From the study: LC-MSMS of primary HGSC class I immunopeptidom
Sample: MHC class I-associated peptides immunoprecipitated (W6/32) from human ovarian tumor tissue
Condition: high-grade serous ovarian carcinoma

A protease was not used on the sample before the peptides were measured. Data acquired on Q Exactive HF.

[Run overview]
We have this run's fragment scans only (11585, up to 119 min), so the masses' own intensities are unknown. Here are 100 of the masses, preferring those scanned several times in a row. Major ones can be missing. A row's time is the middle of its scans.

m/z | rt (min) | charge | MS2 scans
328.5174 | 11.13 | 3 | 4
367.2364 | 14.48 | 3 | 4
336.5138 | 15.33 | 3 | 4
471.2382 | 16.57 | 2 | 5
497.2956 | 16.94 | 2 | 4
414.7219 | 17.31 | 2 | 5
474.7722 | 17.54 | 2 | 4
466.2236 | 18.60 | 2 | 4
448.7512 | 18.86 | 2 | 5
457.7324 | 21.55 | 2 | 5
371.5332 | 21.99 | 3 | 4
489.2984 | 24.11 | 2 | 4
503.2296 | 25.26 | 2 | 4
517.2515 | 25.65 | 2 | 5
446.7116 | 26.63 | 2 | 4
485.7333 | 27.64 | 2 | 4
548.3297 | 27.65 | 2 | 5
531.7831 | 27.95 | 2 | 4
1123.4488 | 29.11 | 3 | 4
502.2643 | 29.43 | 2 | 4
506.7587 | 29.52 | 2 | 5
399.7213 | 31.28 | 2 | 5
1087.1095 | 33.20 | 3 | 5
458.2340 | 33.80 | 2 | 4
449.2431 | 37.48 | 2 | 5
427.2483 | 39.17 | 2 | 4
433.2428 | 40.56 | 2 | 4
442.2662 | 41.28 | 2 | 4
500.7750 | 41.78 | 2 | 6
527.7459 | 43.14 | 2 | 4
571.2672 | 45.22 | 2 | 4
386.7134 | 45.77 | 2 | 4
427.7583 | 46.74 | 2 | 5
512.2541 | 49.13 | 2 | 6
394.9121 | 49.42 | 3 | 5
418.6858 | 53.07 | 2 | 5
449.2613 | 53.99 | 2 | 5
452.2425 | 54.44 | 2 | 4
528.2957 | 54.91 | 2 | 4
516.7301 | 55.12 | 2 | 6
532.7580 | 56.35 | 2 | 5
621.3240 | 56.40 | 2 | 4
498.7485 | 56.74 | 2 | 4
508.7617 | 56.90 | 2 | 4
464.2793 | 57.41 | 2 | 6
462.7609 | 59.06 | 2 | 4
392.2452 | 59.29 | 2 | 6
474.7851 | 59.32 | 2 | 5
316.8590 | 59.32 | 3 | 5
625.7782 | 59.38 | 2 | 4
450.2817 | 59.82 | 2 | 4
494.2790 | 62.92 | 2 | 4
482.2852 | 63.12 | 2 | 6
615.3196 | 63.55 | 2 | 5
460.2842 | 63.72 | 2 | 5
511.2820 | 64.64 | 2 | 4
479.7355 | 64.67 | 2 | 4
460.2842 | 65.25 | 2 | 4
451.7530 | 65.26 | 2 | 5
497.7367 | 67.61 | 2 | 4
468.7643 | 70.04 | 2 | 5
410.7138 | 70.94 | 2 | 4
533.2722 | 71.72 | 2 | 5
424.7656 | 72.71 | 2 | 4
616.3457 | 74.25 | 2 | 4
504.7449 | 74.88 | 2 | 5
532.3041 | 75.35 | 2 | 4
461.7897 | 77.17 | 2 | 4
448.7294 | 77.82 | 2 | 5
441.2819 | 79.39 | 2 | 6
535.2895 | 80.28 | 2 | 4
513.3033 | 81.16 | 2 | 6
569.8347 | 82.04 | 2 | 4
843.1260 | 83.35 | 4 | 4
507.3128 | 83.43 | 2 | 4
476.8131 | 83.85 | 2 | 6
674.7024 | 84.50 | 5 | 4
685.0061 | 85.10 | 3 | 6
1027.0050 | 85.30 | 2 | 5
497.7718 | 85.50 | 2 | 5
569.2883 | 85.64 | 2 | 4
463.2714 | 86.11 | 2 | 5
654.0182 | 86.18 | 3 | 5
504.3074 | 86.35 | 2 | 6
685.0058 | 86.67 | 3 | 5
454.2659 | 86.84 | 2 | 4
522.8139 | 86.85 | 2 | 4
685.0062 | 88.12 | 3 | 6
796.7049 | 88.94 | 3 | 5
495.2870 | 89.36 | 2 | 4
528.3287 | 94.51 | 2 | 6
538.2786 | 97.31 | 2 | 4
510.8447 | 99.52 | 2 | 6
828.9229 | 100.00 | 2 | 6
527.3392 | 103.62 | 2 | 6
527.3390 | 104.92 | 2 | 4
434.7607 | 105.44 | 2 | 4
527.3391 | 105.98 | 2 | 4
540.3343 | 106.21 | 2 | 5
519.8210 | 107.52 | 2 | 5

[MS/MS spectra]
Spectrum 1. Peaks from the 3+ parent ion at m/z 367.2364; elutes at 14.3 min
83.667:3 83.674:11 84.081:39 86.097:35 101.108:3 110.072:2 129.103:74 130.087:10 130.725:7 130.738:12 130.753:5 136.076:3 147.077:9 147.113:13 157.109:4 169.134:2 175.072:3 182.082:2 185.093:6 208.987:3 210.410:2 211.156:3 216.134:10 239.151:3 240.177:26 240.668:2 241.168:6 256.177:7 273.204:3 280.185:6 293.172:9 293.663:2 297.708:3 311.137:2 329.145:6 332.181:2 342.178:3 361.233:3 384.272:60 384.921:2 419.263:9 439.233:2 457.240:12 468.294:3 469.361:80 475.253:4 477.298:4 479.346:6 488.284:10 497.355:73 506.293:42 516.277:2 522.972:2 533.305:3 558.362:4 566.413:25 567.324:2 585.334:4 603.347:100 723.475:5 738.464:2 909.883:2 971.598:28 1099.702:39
Assignment: RVKLPSGSKK
Confidence in the match: 99%
Other contenders: none close
Annotation: y1 at 147.113, y4 at 419.263, y5 at 506.293, y6 at 603.347, b2 at 256.177, b3 at 384.272, b4 at 497.355, b5^2 at 297.708, b7 at 738.464, b9^2 at 477.298, y1-H2O at 129.103, y1-NH3 at 130.087, y5-H2O at 488.284, y6-H2O at 585.334, y6-H2O^2 at 293.172, y6-NH3^2 at 293.663, b2-NH3 at 239.151, b4-H2O at 479.346, b4-H2O^2 at 240.177, b4-NH3^2 at 240.668, b9-H2O^2 at 468.294, a4 at 469.361, prec-H2O^3 at 361.233, prec at 1099.702, int(PS) at 185.093, int(SK) at 216.134, int(PSGS) at 329.145, int(PSGSK) at 457.240, imm(K-NH3) at 84.081, imm(L/I) at 86.097, imm(K) at 101.108

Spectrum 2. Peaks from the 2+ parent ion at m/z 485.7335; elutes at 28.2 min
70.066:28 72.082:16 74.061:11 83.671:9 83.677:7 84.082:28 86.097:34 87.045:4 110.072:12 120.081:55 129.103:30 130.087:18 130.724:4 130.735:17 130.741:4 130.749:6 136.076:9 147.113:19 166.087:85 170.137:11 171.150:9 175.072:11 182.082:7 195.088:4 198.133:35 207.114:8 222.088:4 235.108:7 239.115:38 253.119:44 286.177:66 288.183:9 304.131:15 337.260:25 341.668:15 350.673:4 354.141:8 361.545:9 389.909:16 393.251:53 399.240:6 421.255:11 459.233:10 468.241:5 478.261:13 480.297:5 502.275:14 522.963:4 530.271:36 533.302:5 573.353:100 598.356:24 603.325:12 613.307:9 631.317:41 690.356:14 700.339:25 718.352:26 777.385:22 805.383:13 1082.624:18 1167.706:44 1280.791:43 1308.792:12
Assignment: RQSSATSSF
Confidence in the match: 99%
Other contenders: none close
Annotation: y1 at 166.087, y2 at 253.119, b4 at 459.233, b5 at 530.271, b6 at 631.317, b7 at 718.352, b8 at 805.383, y2-H2O at 235.108, b6-H2O at 613.307, b7-H2O at 700.339, b7-H2O^2 at 350.673, a5 at 502.275, a6 at 603.325, a7 at 690.356, a8 at 777.385, imm(T) at 74.061, imm(F) at 120.081

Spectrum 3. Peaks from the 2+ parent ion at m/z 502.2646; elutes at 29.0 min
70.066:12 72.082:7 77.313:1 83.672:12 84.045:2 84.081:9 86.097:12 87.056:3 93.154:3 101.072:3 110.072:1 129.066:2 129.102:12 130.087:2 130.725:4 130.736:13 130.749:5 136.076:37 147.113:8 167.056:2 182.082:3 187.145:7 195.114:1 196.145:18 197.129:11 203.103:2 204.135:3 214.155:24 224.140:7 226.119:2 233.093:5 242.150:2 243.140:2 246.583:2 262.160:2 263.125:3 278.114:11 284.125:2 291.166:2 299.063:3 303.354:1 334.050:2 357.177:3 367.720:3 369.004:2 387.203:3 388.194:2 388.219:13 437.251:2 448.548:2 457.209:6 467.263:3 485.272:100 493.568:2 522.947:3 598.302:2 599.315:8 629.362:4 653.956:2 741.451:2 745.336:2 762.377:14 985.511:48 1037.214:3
Assignment: QIYNPPSGK
Confidence in the match: 99%
Other contenders: none close
Annotation: y1 at 147.113, y2 at 204.135, y3 at 291.166, y4 at 388.219, y5 at 485.272, y5^2 at 243.140, y6 at 599.315, y7 at 762.377, b2 at 242.150, y1-H2O at 129.102, y1-NH3 at 130.087, y5-H2O at 467.263, b2-H2O at 224.140, b3-H2O at 387.203, b5-H2O at 598.302, a1 at 101.072, a2 at 214.155, int(PP) at 195.114, int(YN) at 278.114, imm(P) at 70.066, imm(Q-NH3) at 84.045, imm(K-NH3) at 84.081, imm(L/I) at 86.097, imm(N) at 87.056, imm(Y) at 136.076

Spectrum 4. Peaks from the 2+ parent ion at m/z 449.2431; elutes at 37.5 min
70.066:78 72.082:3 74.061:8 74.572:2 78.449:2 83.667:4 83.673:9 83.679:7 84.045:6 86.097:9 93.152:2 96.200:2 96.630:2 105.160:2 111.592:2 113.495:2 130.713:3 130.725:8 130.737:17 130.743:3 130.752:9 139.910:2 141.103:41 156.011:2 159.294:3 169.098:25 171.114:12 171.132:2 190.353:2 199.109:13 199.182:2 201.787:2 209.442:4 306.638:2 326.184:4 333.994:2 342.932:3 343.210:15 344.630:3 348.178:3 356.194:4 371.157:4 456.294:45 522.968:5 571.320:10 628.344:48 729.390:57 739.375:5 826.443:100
Assignment: APTGDLPRA
Confidence in the match: 99%
Other contenders: none close
Annotation: y3 at 343.210, y4 at 456.294, y5 at 571.320, y6 at 628.344, y7 at 729.390, y8 at 826.443, b2 at 169.098, y3-NH3 at 326.184, y7-H2O^2 at 356.194, a2 at 141.103, int(PT-CO) at 171.114, int(PT) at 199.109, int(PTGD) at 371.157, imm(P) at 70.066, imm(T) at 74.061, imm(L/I) at 86.097

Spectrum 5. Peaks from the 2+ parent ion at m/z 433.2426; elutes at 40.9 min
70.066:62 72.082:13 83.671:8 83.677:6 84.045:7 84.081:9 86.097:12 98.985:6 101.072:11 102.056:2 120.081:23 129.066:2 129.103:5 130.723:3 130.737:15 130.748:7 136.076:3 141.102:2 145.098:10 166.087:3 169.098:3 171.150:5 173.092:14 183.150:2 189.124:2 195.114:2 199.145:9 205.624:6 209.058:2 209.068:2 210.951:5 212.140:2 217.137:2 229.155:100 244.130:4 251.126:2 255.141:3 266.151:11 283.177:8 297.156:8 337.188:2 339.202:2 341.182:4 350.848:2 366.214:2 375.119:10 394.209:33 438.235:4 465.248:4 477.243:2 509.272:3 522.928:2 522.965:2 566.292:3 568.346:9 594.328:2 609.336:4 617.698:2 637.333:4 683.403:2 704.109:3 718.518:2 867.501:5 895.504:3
Assignment: TAAPPAQPL
Confidence in the match: 99%
Other contenders: none close
Annotation: y2 at 229.155, b2 at 173.092, b3 at 244.130, b4 at 341.182, b5 at 438.235, b6 at 509.272, b7 at 637.333, y3-H2O at 339.202, a2 at 145.098, a7 at 609.336, int(AP-CO) at 141.102, int(AP) at 169.098, int(PP) at 195.114, int(APP) at 266.151, int(PAQ) at 297.156, int(AAPP) at 337.188, int(PPAQ) at 394.209, imm(P) at 70.066, imm(Q-NH3) at 84.045, imm(L/I) at 86.097, imm(Q) at 101.072

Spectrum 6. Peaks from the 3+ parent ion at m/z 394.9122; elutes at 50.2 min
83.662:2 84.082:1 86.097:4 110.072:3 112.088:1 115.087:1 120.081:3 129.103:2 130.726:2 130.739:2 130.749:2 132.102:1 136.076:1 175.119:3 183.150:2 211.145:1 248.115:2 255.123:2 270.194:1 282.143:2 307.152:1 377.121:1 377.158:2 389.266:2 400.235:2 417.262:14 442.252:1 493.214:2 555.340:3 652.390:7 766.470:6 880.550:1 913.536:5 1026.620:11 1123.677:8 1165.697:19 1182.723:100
Assignment: RLFPPLRQR
Confidence in the match: 99%
Other contenders: none close
Annotation: y1 at 175.119, y6 at 766.470, y7 at 913.536, y8 at 1026.620, b2 at 270.194, b3 at 417.262, b7 at 880.550, y3-NH3 at 442.252, y4-NH3 at 555.340, y5-NH3 at 652.390, b3-NH3 at 400.235, a3 at 389.266, prec at 1182.723, imm(L/I) at 86.097, imm(R-NH3) at 112.088, imm(F) at 120.081

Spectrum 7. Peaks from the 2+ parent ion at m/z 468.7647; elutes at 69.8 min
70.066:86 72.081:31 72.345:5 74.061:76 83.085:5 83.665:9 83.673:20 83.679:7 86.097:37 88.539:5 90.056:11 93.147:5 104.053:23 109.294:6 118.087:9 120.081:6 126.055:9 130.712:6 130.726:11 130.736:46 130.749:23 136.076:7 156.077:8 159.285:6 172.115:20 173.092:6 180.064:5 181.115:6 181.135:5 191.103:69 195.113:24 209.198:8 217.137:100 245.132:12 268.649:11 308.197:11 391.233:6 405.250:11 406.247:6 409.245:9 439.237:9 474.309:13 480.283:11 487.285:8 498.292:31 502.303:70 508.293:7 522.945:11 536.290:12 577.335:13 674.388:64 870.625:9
Assignment: MLPPPPLTA
Confidence in the match: 99%
Other contenders: none close
Annotation: y1 at 90.056, y2 at 191.103, y5 at 498.292, b2 at 245.132, b4 at 439.237, b5 at 536.290, y2-H2O at 173.092, y5-H2O at 480.283, y6-H2O at 577.335, y7-H2O at 674.388, a2 at 217.137, a5 at 508.293, int(PP) at 195.113, int(LPP) at 308.197, int(LPPP) at 405.250, int(PPLT) at 409.245, int(PPPPL) at 502.303, imm(P) at 70.066, imm(T) at 74.061, imm(L/I) at 86.097, imm(M) at 104.053

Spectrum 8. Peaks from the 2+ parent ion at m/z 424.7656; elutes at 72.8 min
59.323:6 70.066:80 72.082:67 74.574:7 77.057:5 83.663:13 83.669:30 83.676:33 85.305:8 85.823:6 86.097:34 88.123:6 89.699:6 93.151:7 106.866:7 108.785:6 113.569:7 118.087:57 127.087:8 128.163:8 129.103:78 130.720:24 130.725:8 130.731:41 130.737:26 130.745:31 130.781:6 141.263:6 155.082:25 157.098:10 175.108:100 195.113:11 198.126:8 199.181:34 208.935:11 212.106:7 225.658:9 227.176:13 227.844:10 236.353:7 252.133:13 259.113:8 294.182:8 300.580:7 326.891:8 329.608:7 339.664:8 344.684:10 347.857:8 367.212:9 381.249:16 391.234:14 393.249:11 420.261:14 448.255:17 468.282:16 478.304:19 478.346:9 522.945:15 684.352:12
Assignment: LLGPPPVGV
Confidence in the match: 98%
Other contenders: none close
Annotation: y1 at 118.087, y2 at 175.108, y5 at 468.282, b2 at 227.176, b4 at 381.249, b5 at 478.304, y2-H2O at 157.098, a2 at 199.181, int(GPP) at 252.133, int(PPV) at 294.182, int(PPPV) at 391.234, int(PPPVG) at 448.255, imm(P) at 70.066, imm(V) at 72.082, imm(L/I) at 86.097

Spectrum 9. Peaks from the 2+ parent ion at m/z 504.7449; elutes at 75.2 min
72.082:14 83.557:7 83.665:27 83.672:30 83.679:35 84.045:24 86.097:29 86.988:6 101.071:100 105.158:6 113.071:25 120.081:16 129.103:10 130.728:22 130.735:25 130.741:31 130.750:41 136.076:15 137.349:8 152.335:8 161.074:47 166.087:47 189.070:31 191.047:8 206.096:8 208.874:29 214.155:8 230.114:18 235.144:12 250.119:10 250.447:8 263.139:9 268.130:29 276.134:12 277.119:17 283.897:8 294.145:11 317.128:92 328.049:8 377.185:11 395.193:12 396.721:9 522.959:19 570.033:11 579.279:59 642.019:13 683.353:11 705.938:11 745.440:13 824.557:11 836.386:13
Assignment: GMQIPSTQF
Confidence in the match: 99%
Other contenders: none close
Annotation: y1 at 166.087, y2 at 294.145, y3 at 395.193, y5 at 579.279, b2 at 189.070, b3 at 317.128, y2-H2O at 276.134, y2-NH3 at 277.119, y3-H2O at 377.185, a2 at 161.074, imm(Q-NH3) at 84.045, imm(L/I) at 86.097, imm(Q) at 101.071, imm(F) at 120.081

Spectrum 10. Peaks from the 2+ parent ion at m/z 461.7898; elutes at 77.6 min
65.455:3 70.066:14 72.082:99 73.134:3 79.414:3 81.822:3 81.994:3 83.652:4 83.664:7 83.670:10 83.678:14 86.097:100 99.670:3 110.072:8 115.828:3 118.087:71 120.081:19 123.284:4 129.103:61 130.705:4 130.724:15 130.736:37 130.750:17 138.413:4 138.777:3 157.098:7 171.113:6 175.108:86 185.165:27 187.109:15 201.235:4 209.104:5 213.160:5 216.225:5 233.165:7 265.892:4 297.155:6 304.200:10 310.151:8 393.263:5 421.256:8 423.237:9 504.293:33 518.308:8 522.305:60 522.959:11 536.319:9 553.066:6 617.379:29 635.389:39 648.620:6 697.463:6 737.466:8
Assignment: VLAHTILGV
Confidence in the match: 99%
Other contenders: none close
Annotation: y1 at 118.087, y2 at 175.108, b2 at 213.160, b4 at 421.256, b5 at 522.305, b6 at 635.389, y2-H2O at 157.098, b5-H2O at 504.293, b6-H2O at 617.379, a2 at 185.165, a4 at 393.263, int(LG) at 171.113, int(AH) at 209.104, int(AHT) at 310.151, int(LAHT) at 423.237, imm(V) at 72.082, imm(L/I) at 86.097, imm(H) at 110.072

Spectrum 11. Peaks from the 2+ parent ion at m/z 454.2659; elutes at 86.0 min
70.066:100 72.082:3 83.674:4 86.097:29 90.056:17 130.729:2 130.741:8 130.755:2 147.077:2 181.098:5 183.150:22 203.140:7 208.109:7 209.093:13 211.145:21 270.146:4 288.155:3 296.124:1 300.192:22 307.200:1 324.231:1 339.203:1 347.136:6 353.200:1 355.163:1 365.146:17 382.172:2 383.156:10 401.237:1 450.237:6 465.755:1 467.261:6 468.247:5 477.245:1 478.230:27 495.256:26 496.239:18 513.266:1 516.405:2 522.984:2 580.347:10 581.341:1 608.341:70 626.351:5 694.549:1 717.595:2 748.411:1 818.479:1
Assignment: PLQAPTPLA
Confidence in the match: 99%
Other contenders: none close
Annotation: y1 at 90.056, y2 at 203.140, y3 at 300.192, y4 at 401.237, b2 at 211.145, b3 at 339.203, b6 at 608.341, b8 at 818.479, a2 at 183.150, a6 at 580.347, int(APT) at 270.146, imm(P) at 70.066, imm(L/I) at 86.097

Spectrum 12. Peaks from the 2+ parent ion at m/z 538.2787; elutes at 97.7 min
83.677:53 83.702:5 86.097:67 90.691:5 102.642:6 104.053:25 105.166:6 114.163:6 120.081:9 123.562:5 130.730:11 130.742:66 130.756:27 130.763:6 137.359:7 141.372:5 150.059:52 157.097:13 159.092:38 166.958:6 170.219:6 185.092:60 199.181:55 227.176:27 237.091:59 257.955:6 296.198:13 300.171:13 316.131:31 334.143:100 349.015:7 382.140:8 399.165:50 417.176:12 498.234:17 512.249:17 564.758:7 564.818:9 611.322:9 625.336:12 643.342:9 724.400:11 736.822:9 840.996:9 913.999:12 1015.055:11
Assignment: ILWETVPSM
Confidence in the match: 99%
Other contenders: none close
Annotation: y1 at 150.059, y2 at 237.091, y3 at 334.143, b2 at 227.176, b5 at 643.342, y3-H2O at 316.131, b5-H2O at 625.336, b6-H2O at 724.400, a2 at 199.181, int(PS-CO) at 157.097, int(PS) at 185.092, int(LW) at 300.171, int(WET-H2O) at 399.165, int(WET) at 417.176, imm(L/I) at 86.097, imm(M) at 104.053, imm(W) at 159.092

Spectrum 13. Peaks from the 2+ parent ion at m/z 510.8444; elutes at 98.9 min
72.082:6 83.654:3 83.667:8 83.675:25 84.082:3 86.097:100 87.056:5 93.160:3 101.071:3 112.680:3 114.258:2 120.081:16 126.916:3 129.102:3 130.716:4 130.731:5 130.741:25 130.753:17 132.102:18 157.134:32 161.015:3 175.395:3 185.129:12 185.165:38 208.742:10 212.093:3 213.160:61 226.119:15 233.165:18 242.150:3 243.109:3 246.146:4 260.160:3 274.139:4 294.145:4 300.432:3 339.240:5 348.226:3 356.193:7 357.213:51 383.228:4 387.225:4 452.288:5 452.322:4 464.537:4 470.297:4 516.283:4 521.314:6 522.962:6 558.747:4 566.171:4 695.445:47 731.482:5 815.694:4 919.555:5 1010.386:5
Assignment: VLIPKLPQL
Confidence in the match: 99%
Other contenders: none close
Annotation: y1 at 132.102, y2 at 260.160, y3 at 357.213, y4 at 470.297, y6 at 695.445, y6^2 at 348.226, b2 at 213.160, y2-H2O at 242.150, y4-H2O at 452.288, a2 at 185.165, int(PQ) at 226.119, int(IPK) at 339.240, int(LIPK) at 452.322, imm(V) at 72.082, imm(K-NH3) at 84.082, imm(L/I) at 86.097, imm(Q) at 101.071

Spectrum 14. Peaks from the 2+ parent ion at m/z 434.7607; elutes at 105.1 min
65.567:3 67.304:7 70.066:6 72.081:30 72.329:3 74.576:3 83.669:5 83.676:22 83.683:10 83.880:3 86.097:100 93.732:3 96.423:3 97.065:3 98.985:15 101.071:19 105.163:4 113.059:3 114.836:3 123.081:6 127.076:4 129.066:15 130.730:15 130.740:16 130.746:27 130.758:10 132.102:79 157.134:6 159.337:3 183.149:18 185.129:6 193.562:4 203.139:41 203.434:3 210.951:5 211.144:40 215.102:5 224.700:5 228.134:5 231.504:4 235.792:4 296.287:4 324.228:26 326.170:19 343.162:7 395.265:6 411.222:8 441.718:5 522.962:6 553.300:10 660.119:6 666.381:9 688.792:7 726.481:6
Assignment: GAVDPLLAL
Confidence in the match: 99%
Other contenders: none close
Annotation: y1 at 132.102, y2 at 203.139, b2 at 129.066, b3 at 228.134, b4 at 343.162, b6 at 553.300, b7 at 666.381, y2-H2O at 185.129, a2 at 101.071, int(PL-CO) at 183.149, int(PL) at 211.144, int(VD) at 215.102, int(PLL) at 324.228, int(DPL) at 326.170, int(PLLA) at 395.265, imm(P) at 70.066, imm(V) at 72.081, imm(L/I) at 86.097

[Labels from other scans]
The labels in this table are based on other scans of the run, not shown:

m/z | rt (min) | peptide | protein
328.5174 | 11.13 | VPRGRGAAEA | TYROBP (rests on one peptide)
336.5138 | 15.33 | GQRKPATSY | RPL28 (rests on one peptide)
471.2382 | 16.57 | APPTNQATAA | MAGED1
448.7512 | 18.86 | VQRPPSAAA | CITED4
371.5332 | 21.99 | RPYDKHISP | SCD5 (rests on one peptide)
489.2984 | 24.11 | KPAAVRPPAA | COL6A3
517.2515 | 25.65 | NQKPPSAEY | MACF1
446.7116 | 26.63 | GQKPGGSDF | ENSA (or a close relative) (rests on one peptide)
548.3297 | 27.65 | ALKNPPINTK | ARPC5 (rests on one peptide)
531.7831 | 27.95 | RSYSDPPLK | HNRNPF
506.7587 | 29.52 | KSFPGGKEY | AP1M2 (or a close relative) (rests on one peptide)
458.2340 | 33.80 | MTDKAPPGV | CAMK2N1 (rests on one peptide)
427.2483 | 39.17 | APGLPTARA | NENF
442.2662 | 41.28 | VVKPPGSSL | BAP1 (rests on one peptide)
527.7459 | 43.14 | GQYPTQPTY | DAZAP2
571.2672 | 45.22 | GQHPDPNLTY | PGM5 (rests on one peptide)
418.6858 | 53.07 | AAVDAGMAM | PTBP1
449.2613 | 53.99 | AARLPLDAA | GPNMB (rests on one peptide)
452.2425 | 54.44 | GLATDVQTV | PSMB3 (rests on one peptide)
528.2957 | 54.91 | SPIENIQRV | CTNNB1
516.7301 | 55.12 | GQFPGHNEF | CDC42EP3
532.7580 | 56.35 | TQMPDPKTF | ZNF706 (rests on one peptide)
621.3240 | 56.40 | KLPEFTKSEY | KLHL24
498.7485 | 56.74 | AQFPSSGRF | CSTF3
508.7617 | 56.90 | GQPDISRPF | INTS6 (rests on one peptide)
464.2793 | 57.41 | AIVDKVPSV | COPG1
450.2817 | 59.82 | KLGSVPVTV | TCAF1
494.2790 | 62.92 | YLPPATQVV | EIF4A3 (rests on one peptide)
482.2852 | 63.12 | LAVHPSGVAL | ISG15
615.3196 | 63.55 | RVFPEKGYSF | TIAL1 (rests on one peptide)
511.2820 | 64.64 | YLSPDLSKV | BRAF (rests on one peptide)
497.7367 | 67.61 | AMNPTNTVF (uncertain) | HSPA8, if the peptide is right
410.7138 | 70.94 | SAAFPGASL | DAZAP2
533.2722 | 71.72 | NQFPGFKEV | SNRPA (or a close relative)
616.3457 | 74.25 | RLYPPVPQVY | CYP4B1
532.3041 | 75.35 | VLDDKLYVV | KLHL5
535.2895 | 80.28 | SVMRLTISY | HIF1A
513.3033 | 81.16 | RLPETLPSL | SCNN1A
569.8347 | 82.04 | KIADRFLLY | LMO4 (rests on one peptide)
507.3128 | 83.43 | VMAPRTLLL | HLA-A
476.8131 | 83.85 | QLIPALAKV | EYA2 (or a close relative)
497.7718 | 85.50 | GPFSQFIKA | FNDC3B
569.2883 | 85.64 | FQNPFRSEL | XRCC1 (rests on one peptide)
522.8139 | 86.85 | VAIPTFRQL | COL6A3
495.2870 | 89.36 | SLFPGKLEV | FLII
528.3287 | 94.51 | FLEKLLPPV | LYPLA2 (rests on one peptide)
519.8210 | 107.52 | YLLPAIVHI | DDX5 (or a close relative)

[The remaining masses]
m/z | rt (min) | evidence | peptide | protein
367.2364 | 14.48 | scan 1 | RVKLPSGSKK | RPL8
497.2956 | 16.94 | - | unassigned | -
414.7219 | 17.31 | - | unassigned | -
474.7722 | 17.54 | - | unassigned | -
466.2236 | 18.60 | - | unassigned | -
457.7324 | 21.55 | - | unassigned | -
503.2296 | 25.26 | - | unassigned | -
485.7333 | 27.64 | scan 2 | RQSSATSSF | KRT19 (or a close relative)
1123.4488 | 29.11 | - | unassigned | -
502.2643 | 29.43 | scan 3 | QIYNPPSGK | API5
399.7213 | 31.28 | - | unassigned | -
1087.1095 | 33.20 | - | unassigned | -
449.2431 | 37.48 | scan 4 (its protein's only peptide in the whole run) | APTGDLPRA | PSMB9 (rests on one peptide)
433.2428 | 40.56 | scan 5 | TAAPPAQPL | BRD2
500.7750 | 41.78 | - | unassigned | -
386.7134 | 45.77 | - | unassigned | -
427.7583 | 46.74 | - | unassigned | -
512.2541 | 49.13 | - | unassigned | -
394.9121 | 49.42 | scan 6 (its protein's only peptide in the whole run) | RLFPPLRQR | UBAC2 (rests on one peptide)
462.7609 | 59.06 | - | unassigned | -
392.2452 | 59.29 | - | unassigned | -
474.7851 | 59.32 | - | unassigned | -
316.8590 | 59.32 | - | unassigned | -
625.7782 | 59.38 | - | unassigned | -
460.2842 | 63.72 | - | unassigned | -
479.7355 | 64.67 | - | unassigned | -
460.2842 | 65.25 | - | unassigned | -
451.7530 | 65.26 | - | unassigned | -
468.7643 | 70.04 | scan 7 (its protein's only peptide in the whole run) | MLPPPPLTA | LIG1 (rests on one peptide)
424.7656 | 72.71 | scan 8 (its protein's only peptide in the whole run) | LLGPPPVGV | CIZ1 (rests on one peptide)
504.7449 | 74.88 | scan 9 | GMQIPSTQF | CTNNB1
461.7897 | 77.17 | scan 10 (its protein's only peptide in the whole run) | VLAHTILGV | UFSP2 (rests on one peptide)
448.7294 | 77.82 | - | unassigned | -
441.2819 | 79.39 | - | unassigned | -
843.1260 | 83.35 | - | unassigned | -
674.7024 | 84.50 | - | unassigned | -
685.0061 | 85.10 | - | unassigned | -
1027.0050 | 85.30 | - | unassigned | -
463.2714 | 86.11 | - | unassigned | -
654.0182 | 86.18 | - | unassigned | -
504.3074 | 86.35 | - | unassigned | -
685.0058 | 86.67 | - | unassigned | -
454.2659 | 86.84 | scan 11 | PLQAPTPLA | EIF4G1
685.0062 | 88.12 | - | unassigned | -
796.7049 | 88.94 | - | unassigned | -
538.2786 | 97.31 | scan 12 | ILWETVPSM | FNDC3B
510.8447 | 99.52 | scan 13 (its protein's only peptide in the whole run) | VLIPKLPQL | ORMDL3 (rests on one peptide)
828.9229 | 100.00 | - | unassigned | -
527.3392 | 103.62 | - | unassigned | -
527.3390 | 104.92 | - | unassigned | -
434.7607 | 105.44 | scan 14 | GAVDPLLAL | KPNA2
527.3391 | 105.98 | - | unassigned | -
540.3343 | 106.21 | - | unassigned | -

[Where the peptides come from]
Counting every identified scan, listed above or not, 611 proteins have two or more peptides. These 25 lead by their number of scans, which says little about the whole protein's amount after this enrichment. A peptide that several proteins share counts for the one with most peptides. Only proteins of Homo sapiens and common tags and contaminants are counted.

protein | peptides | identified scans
Vimentin (VIM, P08670) | 25 | 40
Collagen alpha-3(VI) chain (COL6A3, P12111) | 16 | 28
Catenin beta-1 (CTNNB1, P35222) | 10 | 24
Heterogeneous nuclear ribonucleoproteins A2/B1 (HNRNPA2B1, P22626) | 6 | 18
Putative PIP5K1A and PSMD4-like protein (PIPSL, A2A3N6) (or a close relative) | 3 | 17
Filamin-A (FLNA, P21333) | 13 | 16
Thioredoxin-interacting protein (TXNIP, Q9H3M7) | 8 | 16
Protein phosphatase EYA2 (EYA2, O00167) | 6 | 16
KH domain-containing RNA-binding protein QKI (QKI, Q96PU8) | 7 | 15
Talin-1 (TLN1, Q9Y490) | 10 | 14
Plectin (PLEC, Q15149) | 9 | 13
Ubiquitin-ribosomal protein eL40 fusion protein (UBA52, P62987) | 5 | 13
Transformation/transcription domain-associated protein (TRRAP, Q9Y4A5) | 7 | 12
Clathrin heavy chain 1 (CLTC, Q00610) | 7 | 12
Interferon-induced GTP-binding protein Mx1 (MX1, P20591) | 7 | 12
Melanoma-associated antigen D1 (MAGED1, Q9Y5V3) | 6 | 12
Probable ATP-dependent RNA helicase DDX5 (DDX5, P17844) | 8 | 11
Microtubule-actin cross-linking factor 1, isoforms 1/2/3/4/5 (MACF1, Q9UPN3) | 7 | 11
Keratin, type II cytoskeletal 8 (KRT8, P05787) | 6 | 11
Prelamin-A/C (LMNA, P02545) | 5 | 11
Ubiquitin-like protein ISG15 (ISG15, P05161) | 5 | 11
Splicing factor 3A subunit 1 (SF3A1, Q15459) | 2 | 11
DNA damage-binding protein 1 (DDB1, Q16531) | 8 | 10
Probable ATP-dependent RNA helicase DDX60 (DDX60, Q8IY21) | 8 | 10
Tubulin beta-4B chain (TUBB4B, P68371) (or a close relative) | 7 | 10